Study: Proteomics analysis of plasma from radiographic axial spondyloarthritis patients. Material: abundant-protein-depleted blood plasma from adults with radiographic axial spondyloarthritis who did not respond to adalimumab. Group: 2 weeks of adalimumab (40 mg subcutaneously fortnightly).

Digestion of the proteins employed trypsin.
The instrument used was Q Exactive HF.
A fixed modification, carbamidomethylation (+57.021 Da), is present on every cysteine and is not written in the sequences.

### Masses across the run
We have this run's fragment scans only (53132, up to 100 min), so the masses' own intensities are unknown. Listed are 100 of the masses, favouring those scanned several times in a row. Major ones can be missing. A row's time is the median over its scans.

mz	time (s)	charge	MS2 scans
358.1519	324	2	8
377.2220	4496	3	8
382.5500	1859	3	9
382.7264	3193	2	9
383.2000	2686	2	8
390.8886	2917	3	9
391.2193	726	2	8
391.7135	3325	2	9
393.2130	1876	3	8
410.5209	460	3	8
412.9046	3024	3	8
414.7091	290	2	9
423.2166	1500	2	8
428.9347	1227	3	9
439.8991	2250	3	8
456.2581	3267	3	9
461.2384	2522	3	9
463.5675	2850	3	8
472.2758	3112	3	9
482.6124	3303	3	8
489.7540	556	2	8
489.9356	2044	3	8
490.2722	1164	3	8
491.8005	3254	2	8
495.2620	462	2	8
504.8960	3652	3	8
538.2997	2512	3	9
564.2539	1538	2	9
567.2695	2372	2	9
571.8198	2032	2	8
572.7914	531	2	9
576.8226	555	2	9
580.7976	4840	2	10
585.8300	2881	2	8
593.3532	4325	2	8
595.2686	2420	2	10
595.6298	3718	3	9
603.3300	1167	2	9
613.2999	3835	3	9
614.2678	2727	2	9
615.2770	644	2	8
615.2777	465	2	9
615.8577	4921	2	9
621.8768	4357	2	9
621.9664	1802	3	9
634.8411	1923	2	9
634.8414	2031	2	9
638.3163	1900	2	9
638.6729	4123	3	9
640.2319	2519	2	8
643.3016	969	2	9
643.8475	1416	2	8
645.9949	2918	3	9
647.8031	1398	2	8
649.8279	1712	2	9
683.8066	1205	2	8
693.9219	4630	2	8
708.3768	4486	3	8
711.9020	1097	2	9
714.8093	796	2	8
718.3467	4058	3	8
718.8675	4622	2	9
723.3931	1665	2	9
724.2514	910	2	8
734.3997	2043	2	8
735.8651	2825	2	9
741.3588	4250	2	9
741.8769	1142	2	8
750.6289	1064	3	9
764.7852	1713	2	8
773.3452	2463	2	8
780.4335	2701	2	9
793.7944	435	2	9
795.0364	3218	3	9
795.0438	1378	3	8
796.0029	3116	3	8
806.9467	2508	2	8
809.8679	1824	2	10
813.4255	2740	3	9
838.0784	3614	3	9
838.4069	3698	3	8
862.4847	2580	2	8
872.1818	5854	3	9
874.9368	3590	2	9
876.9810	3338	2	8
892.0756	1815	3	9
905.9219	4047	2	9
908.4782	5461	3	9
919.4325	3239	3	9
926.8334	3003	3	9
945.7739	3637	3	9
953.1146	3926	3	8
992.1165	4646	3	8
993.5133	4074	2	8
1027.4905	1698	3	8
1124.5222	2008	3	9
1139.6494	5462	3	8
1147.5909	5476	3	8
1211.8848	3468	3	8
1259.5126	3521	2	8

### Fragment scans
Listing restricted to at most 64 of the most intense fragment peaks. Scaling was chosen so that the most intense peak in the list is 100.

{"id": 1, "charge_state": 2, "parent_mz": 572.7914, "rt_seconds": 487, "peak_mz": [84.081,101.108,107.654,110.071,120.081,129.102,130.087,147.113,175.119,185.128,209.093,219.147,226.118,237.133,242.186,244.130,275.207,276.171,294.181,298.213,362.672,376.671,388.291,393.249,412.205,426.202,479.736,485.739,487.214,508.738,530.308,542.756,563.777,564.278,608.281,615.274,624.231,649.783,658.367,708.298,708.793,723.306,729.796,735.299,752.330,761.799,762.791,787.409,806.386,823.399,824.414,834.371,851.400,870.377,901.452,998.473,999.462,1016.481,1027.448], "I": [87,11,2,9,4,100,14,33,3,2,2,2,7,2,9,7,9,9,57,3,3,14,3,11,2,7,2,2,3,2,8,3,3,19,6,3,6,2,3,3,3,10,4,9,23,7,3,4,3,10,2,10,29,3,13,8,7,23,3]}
Sequence: KDNEQHVFK, probability 99%
Source protein: Complement factor B (CFB, P00751)
Ion assignments: Imm-K-NH3 at 84.081 | a1 at 101.108 | Imm-H at 110.071 | Imm-F at 120.081 | y1-H2O at 129.102 | y1-NH3 at 130.087 | y1 at 147.113 | b2-H2O at 226.118 | internal HV at 237.133 | b2 at 244.130 | y2-H2O at 276.171 | y2 at 294.181 | b6(2+) at 376.671 | y3 at 393.249 | b7(2+) at 426.202 | b4 at 487.214 | y8(2+) at 508.738 | y4 at 530.308 | p-NH3(2+) at 564.278 | b5 at 615.274 | y5 at 658.367 | b6-NH3 at 735.299 | b6 at 752.330 | y6 at 787.409 | a7 at 823.399 | b7-NH3 at 834.371 | b7 at 851.400 | y7 at 901.452 | b8 at 998.473 | y8-NH3 at 999.462 | y8 at 1016.481

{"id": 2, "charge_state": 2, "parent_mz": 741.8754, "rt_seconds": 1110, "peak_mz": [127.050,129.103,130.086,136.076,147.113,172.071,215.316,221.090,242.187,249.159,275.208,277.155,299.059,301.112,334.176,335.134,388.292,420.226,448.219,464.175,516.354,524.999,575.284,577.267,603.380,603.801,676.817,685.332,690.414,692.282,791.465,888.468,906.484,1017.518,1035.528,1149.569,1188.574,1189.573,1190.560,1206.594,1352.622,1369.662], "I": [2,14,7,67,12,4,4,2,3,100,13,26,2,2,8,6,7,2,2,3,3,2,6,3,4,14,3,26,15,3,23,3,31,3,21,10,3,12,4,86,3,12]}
Sequence: IYGNQ(deam)DTSSQLKK, probability 99%
Source protein: Inter-alpha-trypsin inhibitor heavy chain H2 (ITIH2, P19823)
Ion assignments: y1-H2O at 129.103 | y1-NH3 at 130.086 | Imm-Y at 136.076 | y1 at 147.113 | internal GN at 172.071 | internal YG at 221.090 | internal LK at 242.187 | a2 at 249.159 | y2 at 275.208 | b2 at 277.155 | internal GNQ(deam) at 301.112 | b3 at 334.176 | internal YGN at 335.134 | y3 at 388.292 | a4 at 420.226 | b4 at 448.219 | internal YGNQ(deam) at 464.175 | y4 at 516.354 | y10(2+) at 575.284 | b5 at 577.267 | y5 at 603.380 | y11(2+) at 603.801 | y12-NH3(2+) at 676.817 | y12(2+) at 685.332 | y6 at 690.414 | b6 at 692.282 | y7 at 791.465 | y8-H2O at 888.468 | y8 at 906.484 | y9-H2O at 1017.518 | y9 at 1035.528 | y10 at 1149.569 | y11-H2O at 1188.574 | y11-NH3 at 1189.573 | y11 at 1206.594 | y12-NH3 at 1352.622 | y12 at 1369.662

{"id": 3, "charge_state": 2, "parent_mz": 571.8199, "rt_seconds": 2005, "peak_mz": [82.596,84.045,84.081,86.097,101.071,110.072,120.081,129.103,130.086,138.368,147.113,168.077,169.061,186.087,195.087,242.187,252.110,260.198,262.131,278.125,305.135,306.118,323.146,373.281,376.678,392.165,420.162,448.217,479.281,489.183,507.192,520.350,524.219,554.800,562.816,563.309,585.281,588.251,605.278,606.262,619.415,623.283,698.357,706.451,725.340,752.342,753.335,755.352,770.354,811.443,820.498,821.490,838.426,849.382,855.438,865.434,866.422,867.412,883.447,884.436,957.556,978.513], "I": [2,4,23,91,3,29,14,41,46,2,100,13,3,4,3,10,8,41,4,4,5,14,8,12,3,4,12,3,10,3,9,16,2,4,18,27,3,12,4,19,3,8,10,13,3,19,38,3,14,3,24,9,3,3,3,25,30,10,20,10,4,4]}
Sequence: QGHNSVFLIK, probability 99%
Source protein: Hemopexin (HPX, P02790)
Ion assignments: Imm-Q-NH3 at 84.045 | Imm-K-NH3 at 84.081 | Imm-L/I at 86.097 | a1 at 101.071 | Imm-H at 110.072 | Imm-F at 120.081 | y1-H2O at 129.103 | y1-NH3 at 130.086 | y1 at 147.113 | b2-H2O at 168.077 | b2-NH3 at 169.061 | b2 at 186.087 | internal GH at 195.087 | y2-H2O at 242.187 | internal HN at 252.110 | y2 at 260.198 | b3-H2O at 305.135 | b3-NH3 at 306.118 | b3 at 323.146 | y3 at 373.281 | b7-H2O(2+) at 376.678 | b4-NH3 at 420.162 | internal NSVF at 448.217 | y8(2+) at 479.281 | b5-NH3 at 507.192 | y4 at 520.350 | b5 at 524.219 | p-H2O(2+) at 562.816 | p-NH3(2+) at 563.309 | b6-H2O at 605.278 | b6-NH3 at 606.262 | y5 at 619.415 | b6 at 623.283 | y6 at 706.451 | b7-H2O at 752.342 | b7-NH3 at 753.335 | b7 at 770.354 | y7 at 820.498 | b8-H2O at 865.434 | b8-NH3 at 866.422 | b8 at 883.447 | y8 at 957.556 | b9-H2O at 978.513

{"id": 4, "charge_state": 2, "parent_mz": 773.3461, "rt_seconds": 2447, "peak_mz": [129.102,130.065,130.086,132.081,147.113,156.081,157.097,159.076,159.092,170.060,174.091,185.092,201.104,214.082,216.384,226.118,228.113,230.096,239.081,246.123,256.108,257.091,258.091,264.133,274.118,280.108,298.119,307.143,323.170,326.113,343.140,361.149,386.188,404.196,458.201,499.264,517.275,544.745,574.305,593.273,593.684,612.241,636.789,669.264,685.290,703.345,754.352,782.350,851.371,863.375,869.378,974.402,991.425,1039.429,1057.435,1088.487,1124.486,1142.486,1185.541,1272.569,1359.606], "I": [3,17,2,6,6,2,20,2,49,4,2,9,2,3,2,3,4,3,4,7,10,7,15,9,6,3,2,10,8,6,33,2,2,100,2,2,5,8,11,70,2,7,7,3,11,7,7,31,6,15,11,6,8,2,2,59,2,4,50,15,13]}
Sequence: WSSPPQCEGLPCK, probability 99%
Source protein: Complement factor H (CFH, P08603)
Ion assignments: y1-H2O at 129.102 | y1-NH3 at 130.086 | y1 at 147.113 | internal SP-CO at 157.097 | Imm-W at 159.092 | internal SP at 185.092 | internal PQ at 226.118 | internal PC-CO at 230.096 | a2 at 246.123 | b2-H2O at 256.108 | internal PC at 258.091 | b2 at 274.118 | y2 at 307.143 | internal PPQ at 323.170 | b3-H2O at 343.140 | b3 at 361.149 | y3-H2O at 386.188 | y3 at 404.196 | b4 at 458.201 | y4 at 517.275 | y9(2+) at 544.745 | y5 at 574.305 | y10(2+) at 593.273 | internal PPQCE at 612.241 | y11(2+) at 636.789 | internal PPQCEG at 669.264 | y6 at 703.345 | y7 at 863.375 | y8-NH3 at 974.402 | y8 at 991.425 | y9 at 1088.487 | b10-H2O at 1124.486 | b10 at 1142.486 | y10 at 1185.541 | y11 at 1272.569 | y12 at 1359.606

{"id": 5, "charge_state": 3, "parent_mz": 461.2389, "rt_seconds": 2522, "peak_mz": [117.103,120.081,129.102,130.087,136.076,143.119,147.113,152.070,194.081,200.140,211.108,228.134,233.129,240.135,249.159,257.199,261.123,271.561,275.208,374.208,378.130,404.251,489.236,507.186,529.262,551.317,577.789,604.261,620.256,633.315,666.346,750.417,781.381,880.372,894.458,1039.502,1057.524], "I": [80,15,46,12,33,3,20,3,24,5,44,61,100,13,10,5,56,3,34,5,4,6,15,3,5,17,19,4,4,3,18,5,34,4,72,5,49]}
Sequence: VQPYLDDFQ(deam)KK, probability 99%
Source protein: Apolipoprotein A-I (APOA1, P02647)
Ion assignments: Imm-F at 120.081 | y1-H2O at 129.102 | y1-NH3 at 130.087 | Imm-Y at 136.076 | y1 at 147.113 | a2 at 200.140 | b2-NH3 at 211.108 | b2 at 228.134 | internal PY-CO at 233.129 | y2-H2O at 257.199 | internal PY at 261.123 | y2 at 275.208 | internal PYL at 374.208 | internal DDF at 378.130 | y3 at 404.251 | internal PYLD at 489.236 | y8(2+) at 529.262 | y4 at 551.317 | y9(2+) at 577.789 | internal PYLDD at 604.261 | y5 at 666.346 | y6 at 781.381 | y7 at 894.458 | y8-H2O at 1039.502 | y8 at 1057.524

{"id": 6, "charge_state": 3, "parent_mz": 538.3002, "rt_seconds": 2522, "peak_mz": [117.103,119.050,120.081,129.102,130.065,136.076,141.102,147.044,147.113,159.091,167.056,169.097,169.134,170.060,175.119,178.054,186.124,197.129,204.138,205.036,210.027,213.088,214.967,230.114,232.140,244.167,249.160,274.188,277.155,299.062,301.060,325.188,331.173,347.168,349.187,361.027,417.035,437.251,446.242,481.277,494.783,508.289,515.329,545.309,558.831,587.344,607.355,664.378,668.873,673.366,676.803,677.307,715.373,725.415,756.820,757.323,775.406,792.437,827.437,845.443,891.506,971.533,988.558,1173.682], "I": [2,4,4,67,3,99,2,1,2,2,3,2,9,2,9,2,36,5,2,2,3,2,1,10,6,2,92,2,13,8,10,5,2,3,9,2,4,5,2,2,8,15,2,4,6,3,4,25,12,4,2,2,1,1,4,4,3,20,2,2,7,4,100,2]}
Sequence: YIYGKPVQGVAYVR, probability 99%
Source protein: Complement C4-A (C4A, P0C0L4) (or a close relative)
Ion assignments: Imm-Y at 136.076 | internal PV-CO at 169.134 | y1 at 175.119 | internal GK at 186.124 | internal PV at 197.129 | a2 at 249.160 | y2 at 274.188 | b2 at 277.155 | internal PVQ at 325.188 | internal YGK at 349.187 | y3 at 437.251 | internal YGKP at 446.242 | internal PVQGV at 481.277 | y9(2+) at 494.783 | y4 at 508.289 | y10(2+) at 558.831 | y11(2+) at 587.344 | y5 at 607.355 | y6 at 664.378 | y12(2+) at 668.873 | y13(2+) at 725.415 | y7-NH3 at 775.406 | y7 at 792.437 | y8 at 891.506 | y9-NH3 at 971.533 | y9 at 988.558 | y11 at 1173.682

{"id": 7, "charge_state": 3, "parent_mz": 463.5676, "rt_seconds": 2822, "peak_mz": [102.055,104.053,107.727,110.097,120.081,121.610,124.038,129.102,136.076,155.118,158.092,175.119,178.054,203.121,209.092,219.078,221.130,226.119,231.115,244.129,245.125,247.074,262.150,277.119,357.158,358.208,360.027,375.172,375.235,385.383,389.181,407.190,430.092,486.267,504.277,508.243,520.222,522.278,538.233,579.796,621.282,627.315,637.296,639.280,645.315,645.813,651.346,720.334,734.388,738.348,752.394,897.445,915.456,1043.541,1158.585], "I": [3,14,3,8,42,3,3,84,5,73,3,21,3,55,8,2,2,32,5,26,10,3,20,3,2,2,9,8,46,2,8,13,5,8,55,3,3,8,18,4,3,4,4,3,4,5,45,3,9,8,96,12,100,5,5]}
Sequence: VMDKYTFELSR, probability 99%
Source protein: Vitamin D-binding protein (GC, P02774)
Ion assignments: Imm-E at 102.055 | Imm-M at 104.053 | Imm-F at 120.081 | Imm-Y at 136.076 | y1-NH3 at 158.092 | y1 at 175.119 | a2 at 203.121 | internal MD-CO at 219.078 | b2 at 231.115 | y4-NH3(2+) at 244.129 | y2-NH3 at 245.125 | internal MD at 247.074 | y2 at 262.150 | internal FE at 277.119 | y3-NH3 at 358.208 | y3 at 375.235 | internal DKY at 407.190 | y4-H2O at 486.267 | y4 at 504.277 | internal DKYT at 508.243 | y8(2+) at 522.278 | internal MDKY at 538.233 | y9(2+) at 579.796 | b5 at 637.296 | y10(2+) at 645.315 | y10(2+)+i at 645.813 | y5 at 651.346 | b6-H2O at 720.334 | y6-H2O at 734.388 | b6 at 738.348 | y6 at 752.394 | y7-H2O at 897.445 | y7 at 915.456 | y8 at 1043.541 | y9 at 1158.585

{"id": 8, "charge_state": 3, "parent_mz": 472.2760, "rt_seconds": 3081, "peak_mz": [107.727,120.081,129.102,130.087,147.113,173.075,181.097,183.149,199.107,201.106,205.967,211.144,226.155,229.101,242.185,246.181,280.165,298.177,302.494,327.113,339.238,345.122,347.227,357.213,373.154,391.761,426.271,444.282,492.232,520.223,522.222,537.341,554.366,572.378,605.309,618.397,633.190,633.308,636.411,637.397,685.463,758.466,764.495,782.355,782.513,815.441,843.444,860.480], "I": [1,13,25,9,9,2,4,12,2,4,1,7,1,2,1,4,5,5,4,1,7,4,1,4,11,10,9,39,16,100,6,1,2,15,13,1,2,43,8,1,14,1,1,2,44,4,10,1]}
Sequence: M(ox)VS(-h2o)GFIPLKPTVK, probability 75%
Source protein: Alpha-2-macroglobulin (A2M, P01023) (or a close relative), if the peptide is right
Ion assignments: Imm-F at 120.081 | y1-H2O at 129.102 | y1-NH3 at 130.087 | y1 at 147.113 | internal PT-H2O at 181.097 | internal IP-CO at 183.149 | internal PT at 199.107 | internal IP at 211.144 | internal KP at 226.155 | b2-H2O at 229.101 | internal LK at 242.185 | y2 at 246.181 | internal PTV-H2O at 280.165 | internal PTV at 298.177 | internal PLK at 339.238 | y3 at 347.227 | b4 at 373.154 | y7(2+) at 391.761 | y4-H2O at 426.271 | y4 at 444.282 | b5 at 520.223 | internal PLKPT at 537.341 | y5-H2O at 554.366 | y5 at 572.378 | a6 at 605.309 | b6 at 633.308 | internal PLKPTV at 636.411 | y6 at 685.463 | y7 at 782.513 | b8 at 843.444

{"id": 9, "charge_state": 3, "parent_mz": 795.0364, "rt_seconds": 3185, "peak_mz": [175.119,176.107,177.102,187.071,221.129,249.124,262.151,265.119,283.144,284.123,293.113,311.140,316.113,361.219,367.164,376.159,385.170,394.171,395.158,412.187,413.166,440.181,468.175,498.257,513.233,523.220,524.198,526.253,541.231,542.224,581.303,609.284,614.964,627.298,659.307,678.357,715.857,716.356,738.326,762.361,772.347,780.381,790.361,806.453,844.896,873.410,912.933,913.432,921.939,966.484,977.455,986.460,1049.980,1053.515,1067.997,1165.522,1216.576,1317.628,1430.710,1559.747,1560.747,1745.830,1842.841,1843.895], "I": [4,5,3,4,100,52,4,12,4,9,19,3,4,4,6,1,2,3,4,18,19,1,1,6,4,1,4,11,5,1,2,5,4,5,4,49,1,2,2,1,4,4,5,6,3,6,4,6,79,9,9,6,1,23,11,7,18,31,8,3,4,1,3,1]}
Sequence: TFYEPGEEITYSCKPGYVSR, probability 99%
Source protein: Beta-2-glycoprotein 1 (APOH, P02749)
Ion assignments: y1 at 175.119 | internal GE at 187.071 | a2 at 221.129 | b2 at 249.124 | y2 at 262.151 | internal TY at 265.119 | internal FY-CO at 283.144 | internal EPG at 284.123 | internal YE at 293.113 | internal FY at 311.140 | internal GEE at 316.113 | y3 at 361.219 | b3 at 412.187 | internal EPGE at 413.166 | internal FYE at 440.181 | a4 at 513.233 | b4-H2O at 523.220 | internal PGEEI at 526.253 | b4 at 541.231 | y5 at 581.303 | internal PGEEIT at 627.298 | y6 at 678.357 | y12(2+) at 715.857 | y13(2+) at 780.381 | y7 at 806.453 | y14(2+) at 844.896 | y15(2+) at 873.410 | y16-H2O(2+) at 912.933 | y16-NH3(2+) at 913.432 | y16(2+) at 921.939 | y8 at 966.484 | y17-H2O(2+) at 977.455 | y17(2+) at 986.460 | y9 at 1053.515 | y18(2+) at 1067.997 | y10 at 1216.576 | y11 at 1317.628 | y12 at 1430.710 | y13 at 1559.747 | y13+i at 1560.747 | y15 at 1745.830

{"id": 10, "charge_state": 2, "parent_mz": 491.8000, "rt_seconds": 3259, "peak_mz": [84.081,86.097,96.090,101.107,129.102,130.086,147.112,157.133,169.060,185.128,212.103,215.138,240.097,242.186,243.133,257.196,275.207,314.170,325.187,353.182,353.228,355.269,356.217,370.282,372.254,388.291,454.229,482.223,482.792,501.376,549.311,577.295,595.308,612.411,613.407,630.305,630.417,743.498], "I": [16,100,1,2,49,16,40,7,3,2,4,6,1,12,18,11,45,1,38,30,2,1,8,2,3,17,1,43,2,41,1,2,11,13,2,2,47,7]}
Sequence: (pyro)-QGALELIKK, probability 99%
Source protein: Complement C3 (C3, P01024)
Ion assignments: Imm-K-NH3 at 84.081 | Imm-L/I at 86.097 | Imm-K at 101.107 | y1-H2O at 129.102 | y1-NH3 at 130.086 | y1 at 147.112 | internal AL-CO at 157.133 | b2 at 169.060 | internal AL at 185.128 | a3 at 212.103 | internal LE-CO at 215.138 | b3 at 240.097 | internal IK at 242.186 | internal LE at 243.133 | y2-H2O at 257.196 | y2 at 275.207 | internal ALE at 314.170 | a4 at 325.187 | b4 at 353.182 | internal LIK at 355.269 | internal LEL at 356.217 | y3-H2O at 370.282 | y6(2+) at 372.254 | y3 at 388.291 | a5 at 454.229 | b5 at 482.223 | p-H2O(2+) at 482.792 | y4 at 501.376 | b6-H2O at 577.295 | b6 at 595.308 | y5-H2O at 612.411 | y5 at 630.417 | y6 at 743.498

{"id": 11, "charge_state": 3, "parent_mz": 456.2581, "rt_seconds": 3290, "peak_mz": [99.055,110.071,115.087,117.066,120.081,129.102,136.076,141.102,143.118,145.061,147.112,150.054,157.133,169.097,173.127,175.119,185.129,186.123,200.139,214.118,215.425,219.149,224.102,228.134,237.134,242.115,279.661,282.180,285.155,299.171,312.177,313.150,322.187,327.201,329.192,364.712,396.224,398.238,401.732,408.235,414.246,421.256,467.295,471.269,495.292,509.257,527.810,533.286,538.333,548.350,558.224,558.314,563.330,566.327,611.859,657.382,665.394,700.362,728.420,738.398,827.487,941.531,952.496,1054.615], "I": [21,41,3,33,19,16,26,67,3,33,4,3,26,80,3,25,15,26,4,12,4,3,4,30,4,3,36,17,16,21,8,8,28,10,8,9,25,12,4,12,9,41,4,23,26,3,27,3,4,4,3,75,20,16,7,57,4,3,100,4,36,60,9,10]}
Sequence: GSPAINVAVHVFR, probability 99%
Source protein: Transthyretin (TTR, P02766)
Ion assignments: Imm-H at 110.071 | a2 at 117.066 | Imm-F at 120.081 | internal PA-CO at 141.102 | b2 at 145.061 | internal AI-CO at 157.133 | internal PA at 169.097 | y1 at 175.119 | internal AI at 185.129 | internal IN-CO at 200.139 | a3 at 214.118 | b3-H2O at 224.102 | internal IN at 228.134 | internal VH at 237.134 | b3 at 242.115 | y4(2+) at 279.661 | internal PAI at 282.180 | a4 at 285.155 | internal AIN at 299.171 | b4 at 313.150 | y2 at 322.187 | internal INV at 327.201 | y5(2+) at 329.192 | y6(2+) at 364.712 | internal PAIN at 396.224 | internal AINV at 398.238 | y7(2+) at 414.246 | y3 at 421.256 | y8(2+) at 471.269 | internal PAINV at 495.292 | y9(2+) at 527.810 | y4 at 558.314 | y10(2+) at 563.330 | internal PAINVA at 566.327 | y11(2+) at 611.859 | y5 at 657.382 | y6 at 728.420 | y7 at 827.487 | y8 at 941.531 | y9 at 1054.615

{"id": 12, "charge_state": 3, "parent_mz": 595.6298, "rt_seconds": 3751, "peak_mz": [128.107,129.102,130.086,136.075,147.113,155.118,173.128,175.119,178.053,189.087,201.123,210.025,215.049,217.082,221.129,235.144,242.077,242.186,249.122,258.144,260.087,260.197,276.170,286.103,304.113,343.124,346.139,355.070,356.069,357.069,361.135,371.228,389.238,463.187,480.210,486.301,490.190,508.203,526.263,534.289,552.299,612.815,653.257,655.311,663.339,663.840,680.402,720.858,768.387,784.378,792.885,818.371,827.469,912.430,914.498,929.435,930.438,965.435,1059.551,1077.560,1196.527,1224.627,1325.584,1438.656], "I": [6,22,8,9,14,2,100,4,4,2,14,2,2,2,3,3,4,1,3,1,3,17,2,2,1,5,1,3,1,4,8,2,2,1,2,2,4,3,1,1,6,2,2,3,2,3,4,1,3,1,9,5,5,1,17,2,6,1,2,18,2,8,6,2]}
Sequence: TVGSDTFYSFKYEIK, probability 99%
Source protein: Kininogen-1 (KNG1, P01042)
Ion assignments: y1-H2O at 129.102 | y1-NH3 at 130.086 | Imm-Y at 136.075 | y1 at 147.113 | a2 at 173.128 | internal DT-CO at 189.087 | b2 at 201.123 | internal DT at 217.082 | internal TF-CO at 221.129 | internal GSD-H2O at 242.077 | y2-H2O at 242.186 | internal TF at 249.122 | b3 at 258.144 | internal GSD at 260.087 | y2 at 260.197 | internal FK at 276.170 | internal SDT-H2O at 286.103 | internal SDT at 304.113 | internal GSDT at 361.135 | y3-H2O at 371.228 | y3 at 389.238 | internal YSFK at 526.263 | y4-H2O at 534.289 | y4 at 552.299 | y9(2+) at 612.815 | y10(2+) at 663.339 | y10(2+)+i at 663.840 | y5 at 680.402 | y11(2+) at 720.858 | y13-NH3(2+) at 784.378 | y13(2+) at 792.885 | y6 at 827.469 | y7 at 914.498 | y8-H2O at 1059.551 | y8 at 1077.560 | y9 at 1224.627

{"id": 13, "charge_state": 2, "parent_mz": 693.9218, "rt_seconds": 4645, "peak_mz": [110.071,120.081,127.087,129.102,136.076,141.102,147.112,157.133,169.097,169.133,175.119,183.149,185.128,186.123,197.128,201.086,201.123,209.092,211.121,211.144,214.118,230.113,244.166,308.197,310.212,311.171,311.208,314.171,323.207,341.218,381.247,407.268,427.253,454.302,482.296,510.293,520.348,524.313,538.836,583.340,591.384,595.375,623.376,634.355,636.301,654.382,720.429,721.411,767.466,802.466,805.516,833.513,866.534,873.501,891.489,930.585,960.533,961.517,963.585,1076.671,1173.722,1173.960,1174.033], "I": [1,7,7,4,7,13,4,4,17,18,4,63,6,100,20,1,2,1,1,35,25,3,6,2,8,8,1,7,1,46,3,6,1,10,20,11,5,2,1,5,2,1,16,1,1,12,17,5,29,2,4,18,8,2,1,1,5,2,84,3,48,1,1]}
Sequence: NVPLPVIAELPPK, probability 99%
Source protein: Immunoglobulin heavy constant mu (IGHM, P01871) (or a close relative)
Ion assignments: y1-H2O at 129.102 | y1 at 147.112 | internal IA-CO at 157.133 | internal VP-CO at 169.133 | internal PL-CO at 183.149 | internal IA at 185.128 | a2 at 186.123 | internal VP at 197.128 | internal AE at 201.086 | internal PL at 211.144 | b2 at 214.118 | y2 at 244.166 | internal PLP at 308.197 | internal VPL at 310.212 | b3 at 311.171 | internal IAE at 314.171 | y3-H2O at 323.207 | y3 at 341.218 | internal PVIA at 381.247 | internal IAEL at 427.253 | y4 at 454.302 | y9(2+) at 482.296 | internal PVIAE at 510.293 | internal PLPVI at 520.348 | y10(2+) at 538.836 | y5 at 583.340 | internal PLPVIA at 591.384 | internal PVIAEL at 623.376 | y6 at 654.382 | y7 at 767.466 | y8 at 866.534 | y9 at 963.585 | y10 at 1076.671 | y11 at 1173.722

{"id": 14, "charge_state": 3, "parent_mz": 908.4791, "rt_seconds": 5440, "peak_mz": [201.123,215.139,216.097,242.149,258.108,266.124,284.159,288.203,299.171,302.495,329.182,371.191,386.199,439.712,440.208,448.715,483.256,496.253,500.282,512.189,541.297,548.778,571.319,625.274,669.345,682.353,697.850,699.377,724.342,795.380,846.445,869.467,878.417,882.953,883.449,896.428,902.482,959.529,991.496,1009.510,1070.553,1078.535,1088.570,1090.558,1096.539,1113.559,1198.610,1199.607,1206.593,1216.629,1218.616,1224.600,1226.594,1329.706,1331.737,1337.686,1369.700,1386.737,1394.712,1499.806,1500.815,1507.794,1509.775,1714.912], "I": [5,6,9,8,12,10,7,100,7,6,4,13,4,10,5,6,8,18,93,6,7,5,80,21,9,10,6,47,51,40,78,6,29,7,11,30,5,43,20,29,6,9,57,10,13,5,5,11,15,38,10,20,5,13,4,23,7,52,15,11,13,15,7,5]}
Sequence: HQMDLVATLSQLGLQELFQAPDLR, probability 99%
Source protein: Alpha-2-antiplasmin (SERPINF2, P08697)
Ion assignments: internal LS at 201.123 | internal TL at 215.139 | internal SQ at 216.097 | internal QL at 242.149 | internal QE at 258.108 | b2 at 266.124 | y2 at 288.203 | internal QLG at 299.171 | internal LSQ at 329.182 | internal LQE at 371.191 | y3-NH3 at 386.199 | b8-H2O(2+) at 439.712 | b8-NH3(2+) at 440.208 | b8(2+) at 448.715 | y4-NH3 at 483.256 | b9-H2O(2+) at 496.253 | y4 at 500.282 | b4 at 512.189 | b10(2+) at 548.778 | y5 at 571.319 | b5 at 625.274 | b12(2+) at 669.345 | y6-NH3 at 682.353 | b13(2+) at 697.850 | y6 at 699.377 | b6 at 724.342 | b7 at 795.380 | y7 at 846.445 | b8-H2O at 878.417 | b16(2+) at 882.953 | b16(2+)+i at 883.449 | b8 at 896.428 | y8 at 959.529 | b9-H2O at 991.496 | b9 at 1009.510 | y9-H2O at 1070.553 | b10-H2O at 1078.535 | y9 at 1088.570 | b10 at 1096.539 | y10-H2O at 1198.610 | y10-NH3 at 1199.607 | b11-H2O at 1206.593 | y10 at 1216.629 | b22(2+) at 1218.616 | b11 at 1224.600 | y11 at 1329.706 | b12 at 1337.686 | y12-NH3 at 1369.700 | y12 at 1386.737 | b13 at 1394.712 | y13 at 1499.806 | y13+i at 1500.815 | b14 at 1507.794 | y15 at 1714.912

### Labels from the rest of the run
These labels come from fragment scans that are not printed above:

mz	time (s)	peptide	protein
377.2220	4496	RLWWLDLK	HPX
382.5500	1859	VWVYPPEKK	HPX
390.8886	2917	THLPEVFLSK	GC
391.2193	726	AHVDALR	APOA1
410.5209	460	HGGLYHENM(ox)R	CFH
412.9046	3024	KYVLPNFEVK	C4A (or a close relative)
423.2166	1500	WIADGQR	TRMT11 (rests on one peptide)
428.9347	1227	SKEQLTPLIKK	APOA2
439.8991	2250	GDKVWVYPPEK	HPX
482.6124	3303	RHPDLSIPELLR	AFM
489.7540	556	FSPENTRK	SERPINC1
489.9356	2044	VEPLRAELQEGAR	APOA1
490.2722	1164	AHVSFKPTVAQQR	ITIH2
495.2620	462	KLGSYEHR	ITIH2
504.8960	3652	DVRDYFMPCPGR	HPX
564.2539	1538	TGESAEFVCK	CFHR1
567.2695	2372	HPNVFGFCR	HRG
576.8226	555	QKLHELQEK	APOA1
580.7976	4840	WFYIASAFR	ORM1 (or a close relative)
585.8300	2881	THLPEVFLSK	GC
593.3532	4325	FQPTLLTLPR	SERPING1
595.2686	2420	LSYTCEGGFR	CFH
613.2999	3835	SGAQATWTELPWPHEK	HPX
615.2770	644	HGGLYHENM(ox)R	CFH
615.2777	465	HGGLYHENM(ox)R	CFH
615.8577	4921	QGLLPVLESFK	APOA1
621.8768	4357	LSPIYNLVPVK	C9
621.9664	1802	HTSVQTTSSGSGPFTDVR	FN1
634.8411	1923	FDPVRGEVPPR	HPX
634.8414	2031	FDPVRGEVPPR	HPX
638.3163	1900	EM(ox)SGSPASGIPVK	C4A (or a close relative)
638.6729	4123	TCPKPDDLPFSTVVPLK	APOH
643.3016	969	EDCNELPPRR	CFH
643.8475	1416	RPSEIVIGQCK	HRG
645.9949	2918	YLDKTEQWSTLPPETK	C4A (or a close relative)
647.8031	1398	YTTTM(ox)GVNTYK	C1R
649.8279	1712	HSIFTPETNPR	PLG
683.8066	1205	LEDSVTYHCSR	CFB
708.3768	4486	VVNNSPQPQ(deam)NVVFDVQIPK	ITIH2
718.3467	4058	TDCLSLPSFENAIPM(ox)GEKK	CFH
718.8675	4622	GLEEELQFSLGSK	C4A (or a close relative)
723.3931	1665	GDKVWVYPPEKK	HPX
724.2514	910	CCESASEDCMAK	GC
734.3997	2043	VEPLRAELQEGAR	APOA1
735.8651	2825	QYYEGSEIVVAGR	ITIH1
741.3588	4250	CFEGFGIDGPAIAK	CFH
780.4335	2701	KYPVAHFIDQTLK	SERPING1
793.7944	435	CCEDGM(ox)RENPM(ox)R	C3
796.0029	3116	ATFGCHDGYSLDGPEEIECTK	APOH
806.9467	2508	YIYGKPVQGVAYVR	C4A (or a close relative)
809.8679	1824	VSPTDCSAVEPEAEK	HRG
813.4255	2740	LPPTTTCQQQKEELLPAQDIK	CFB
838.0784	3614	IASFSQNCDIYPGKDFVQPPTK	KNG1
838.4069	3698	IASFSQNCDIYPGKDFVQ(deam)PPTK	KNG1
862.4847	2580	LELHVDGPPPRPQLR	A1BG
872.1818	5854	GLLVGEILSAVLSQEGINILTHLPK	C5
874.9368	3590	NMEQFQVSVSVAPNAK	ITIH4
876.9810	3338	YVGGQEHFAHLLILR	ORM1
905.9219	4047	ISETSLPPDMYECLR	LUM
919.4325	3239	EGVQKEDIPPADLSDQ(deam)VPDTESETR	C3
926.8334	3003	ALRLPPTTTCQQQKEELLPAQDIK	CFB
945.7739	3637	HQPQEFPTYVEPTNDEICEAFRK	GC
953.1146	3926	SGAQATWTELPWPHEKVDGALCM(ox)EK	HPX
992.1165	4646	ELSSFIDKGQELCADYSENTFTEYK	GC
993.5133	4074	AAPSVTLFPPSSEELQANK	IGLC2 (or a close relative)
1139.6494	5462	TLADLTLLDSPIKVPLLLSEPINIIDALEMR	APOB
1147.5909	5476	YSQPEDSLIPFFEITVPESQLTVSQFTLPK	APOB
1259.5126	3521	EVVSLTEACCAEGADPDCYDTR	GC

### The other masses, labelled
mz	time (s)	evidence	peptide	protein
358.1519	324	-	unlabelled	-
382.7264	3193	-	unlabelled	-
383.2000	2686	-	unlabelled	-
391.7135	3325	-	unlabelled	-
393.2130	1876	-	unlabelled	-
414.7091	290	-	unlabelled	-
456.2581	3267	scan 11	GSPAINVAVHVFR	TTR
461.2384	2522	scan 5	VQPYLDDFQ(deam)KK	APOA1
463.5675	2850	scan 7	VMDKYTFELSR	GC
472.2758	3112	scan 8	M(ox)VS(-h2o)GFIPLKPTVK (uncertain)	A2M (or a close relative), if the peptide is right
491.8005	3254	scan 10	(pyro)-QGALELIKK	C3
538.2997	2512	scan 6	YIYGKPVQGVAYVR	C4A (or a close relative)
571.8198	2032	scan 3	QGHNSVFLIK	HPX
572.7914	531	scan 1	KDNEQHVFK	CFB
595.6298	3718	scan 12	TVGSDTFYSFKYEIK	KNG1
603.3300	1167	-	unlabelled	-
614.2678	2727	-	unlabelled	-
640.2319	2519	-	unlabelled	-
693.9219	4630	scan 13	NVPLPVIAELPPK	IGHM (or a close relative)
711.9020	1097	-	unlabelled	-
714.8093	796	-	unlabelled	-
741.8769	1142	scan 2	IYGNQ(deam)DTSSQLKK	ITIH2
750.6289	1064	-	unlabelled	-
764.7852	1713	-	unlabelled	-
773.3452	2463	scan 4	WSSPPQCEGLPCK	CFH
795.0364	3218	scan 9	TFYEPGEEITYSCKPGYVSR	APOH
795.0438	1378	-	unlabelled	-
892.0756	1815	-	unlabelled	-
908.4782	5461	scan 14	HQMDLVATLSQLGLQELFQAPDLR	SERPINF2
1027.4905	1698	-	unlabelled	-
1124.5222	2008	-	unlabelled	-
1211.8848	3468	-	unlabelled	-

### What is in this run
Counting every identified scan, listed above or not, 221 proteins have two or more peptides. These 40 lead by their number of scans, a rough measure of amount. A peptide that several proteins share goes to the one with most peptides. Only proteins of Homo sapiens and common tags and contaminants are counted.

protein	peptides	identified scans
Complement C3 (C3, P01024)	261	1151
Complement factor H (CFH, P08603)	124	1050
Hemopexin (HPX, P02790)	86	1048
Alpha-2-macroglobulin (A2M, P01023)	214	940
Complement C4-A (C4A, P0C0L4)	131	912
Apolipoprotein A-I (APOA1, P02647)	70	823
Apolipoprotein B-100 (APOB, P04114)	280	816
Vitamin D-binding protein (GC, P02774)	78	711
Plasminogen (PLG, P00747)	96	490
Ceruloplasmin (CP, P00450)	83	468
Inter-alpha-trypsin inhibitor heavy chain H2 (ITIH2, P19823)	59	456
Inter-alpha-trypsin inhibitor heavy chain H4 (ITIH4, Q14624)	71	447
Complement factor B (CFB, P00751)	70	377
Beta-2-glycoprotein 1 (APOH, P02749)	47	372
Alpha-1-antichymotrypsin (SERPINA3, P01011)	38	358
Antithrombin-III (SERPINC1, P01008)	44	333
Fibronectin (FN1, P02751)	103	331
Inter-alpha-trypsin inhibitor heavy chain H1 (ITIH1, P19827)	51	330
Complement C5 (C5, P01031)	86	294
Kininogen-1 (KNG1, P01042)	47	282
Plasma protease C1 inhibitor (SERPING1, P05155)	28	253
Afamin (AFM, P43652)	56	246
Prothrombin (F2, P00734)	41	223
Histidine-rich glycoprotein (HRG, P04196)	41	223
Vitronectin (VTN, P04004)	29	215
Apolipoprotein A-IV (APOA4, P06727)	47	182
Alpha-1B-glycoprotein (A1BG, P04217)	35	174
Gelsolin (GSN, P06396)	45	169
Complement C1s subcomponent (C1S, P09871)	43	168
Heparin cofactor 2 (SERPIND1, P05546)	36	164
Clusterin (CLU, P10909)	31	162
Transthyretin (TTR, P02766)	20	155
Complement C1r subcomponent (C1R, P00736)	46	152
Plasma kallikrein (KLKB1, P03952)	44	150
Complement factor I (CFI, P05156)	40	148
Apolipoprotein(a) (LPA, P08519)	41	143
Complement component C9 (C9, P02748)	39	131
C4b-binding protein alpha chain (C4BPA, P04003)	27	130
Complement component C7 (C7, P10643)	41	123
Complement component C6 (C6, P13671)	43	120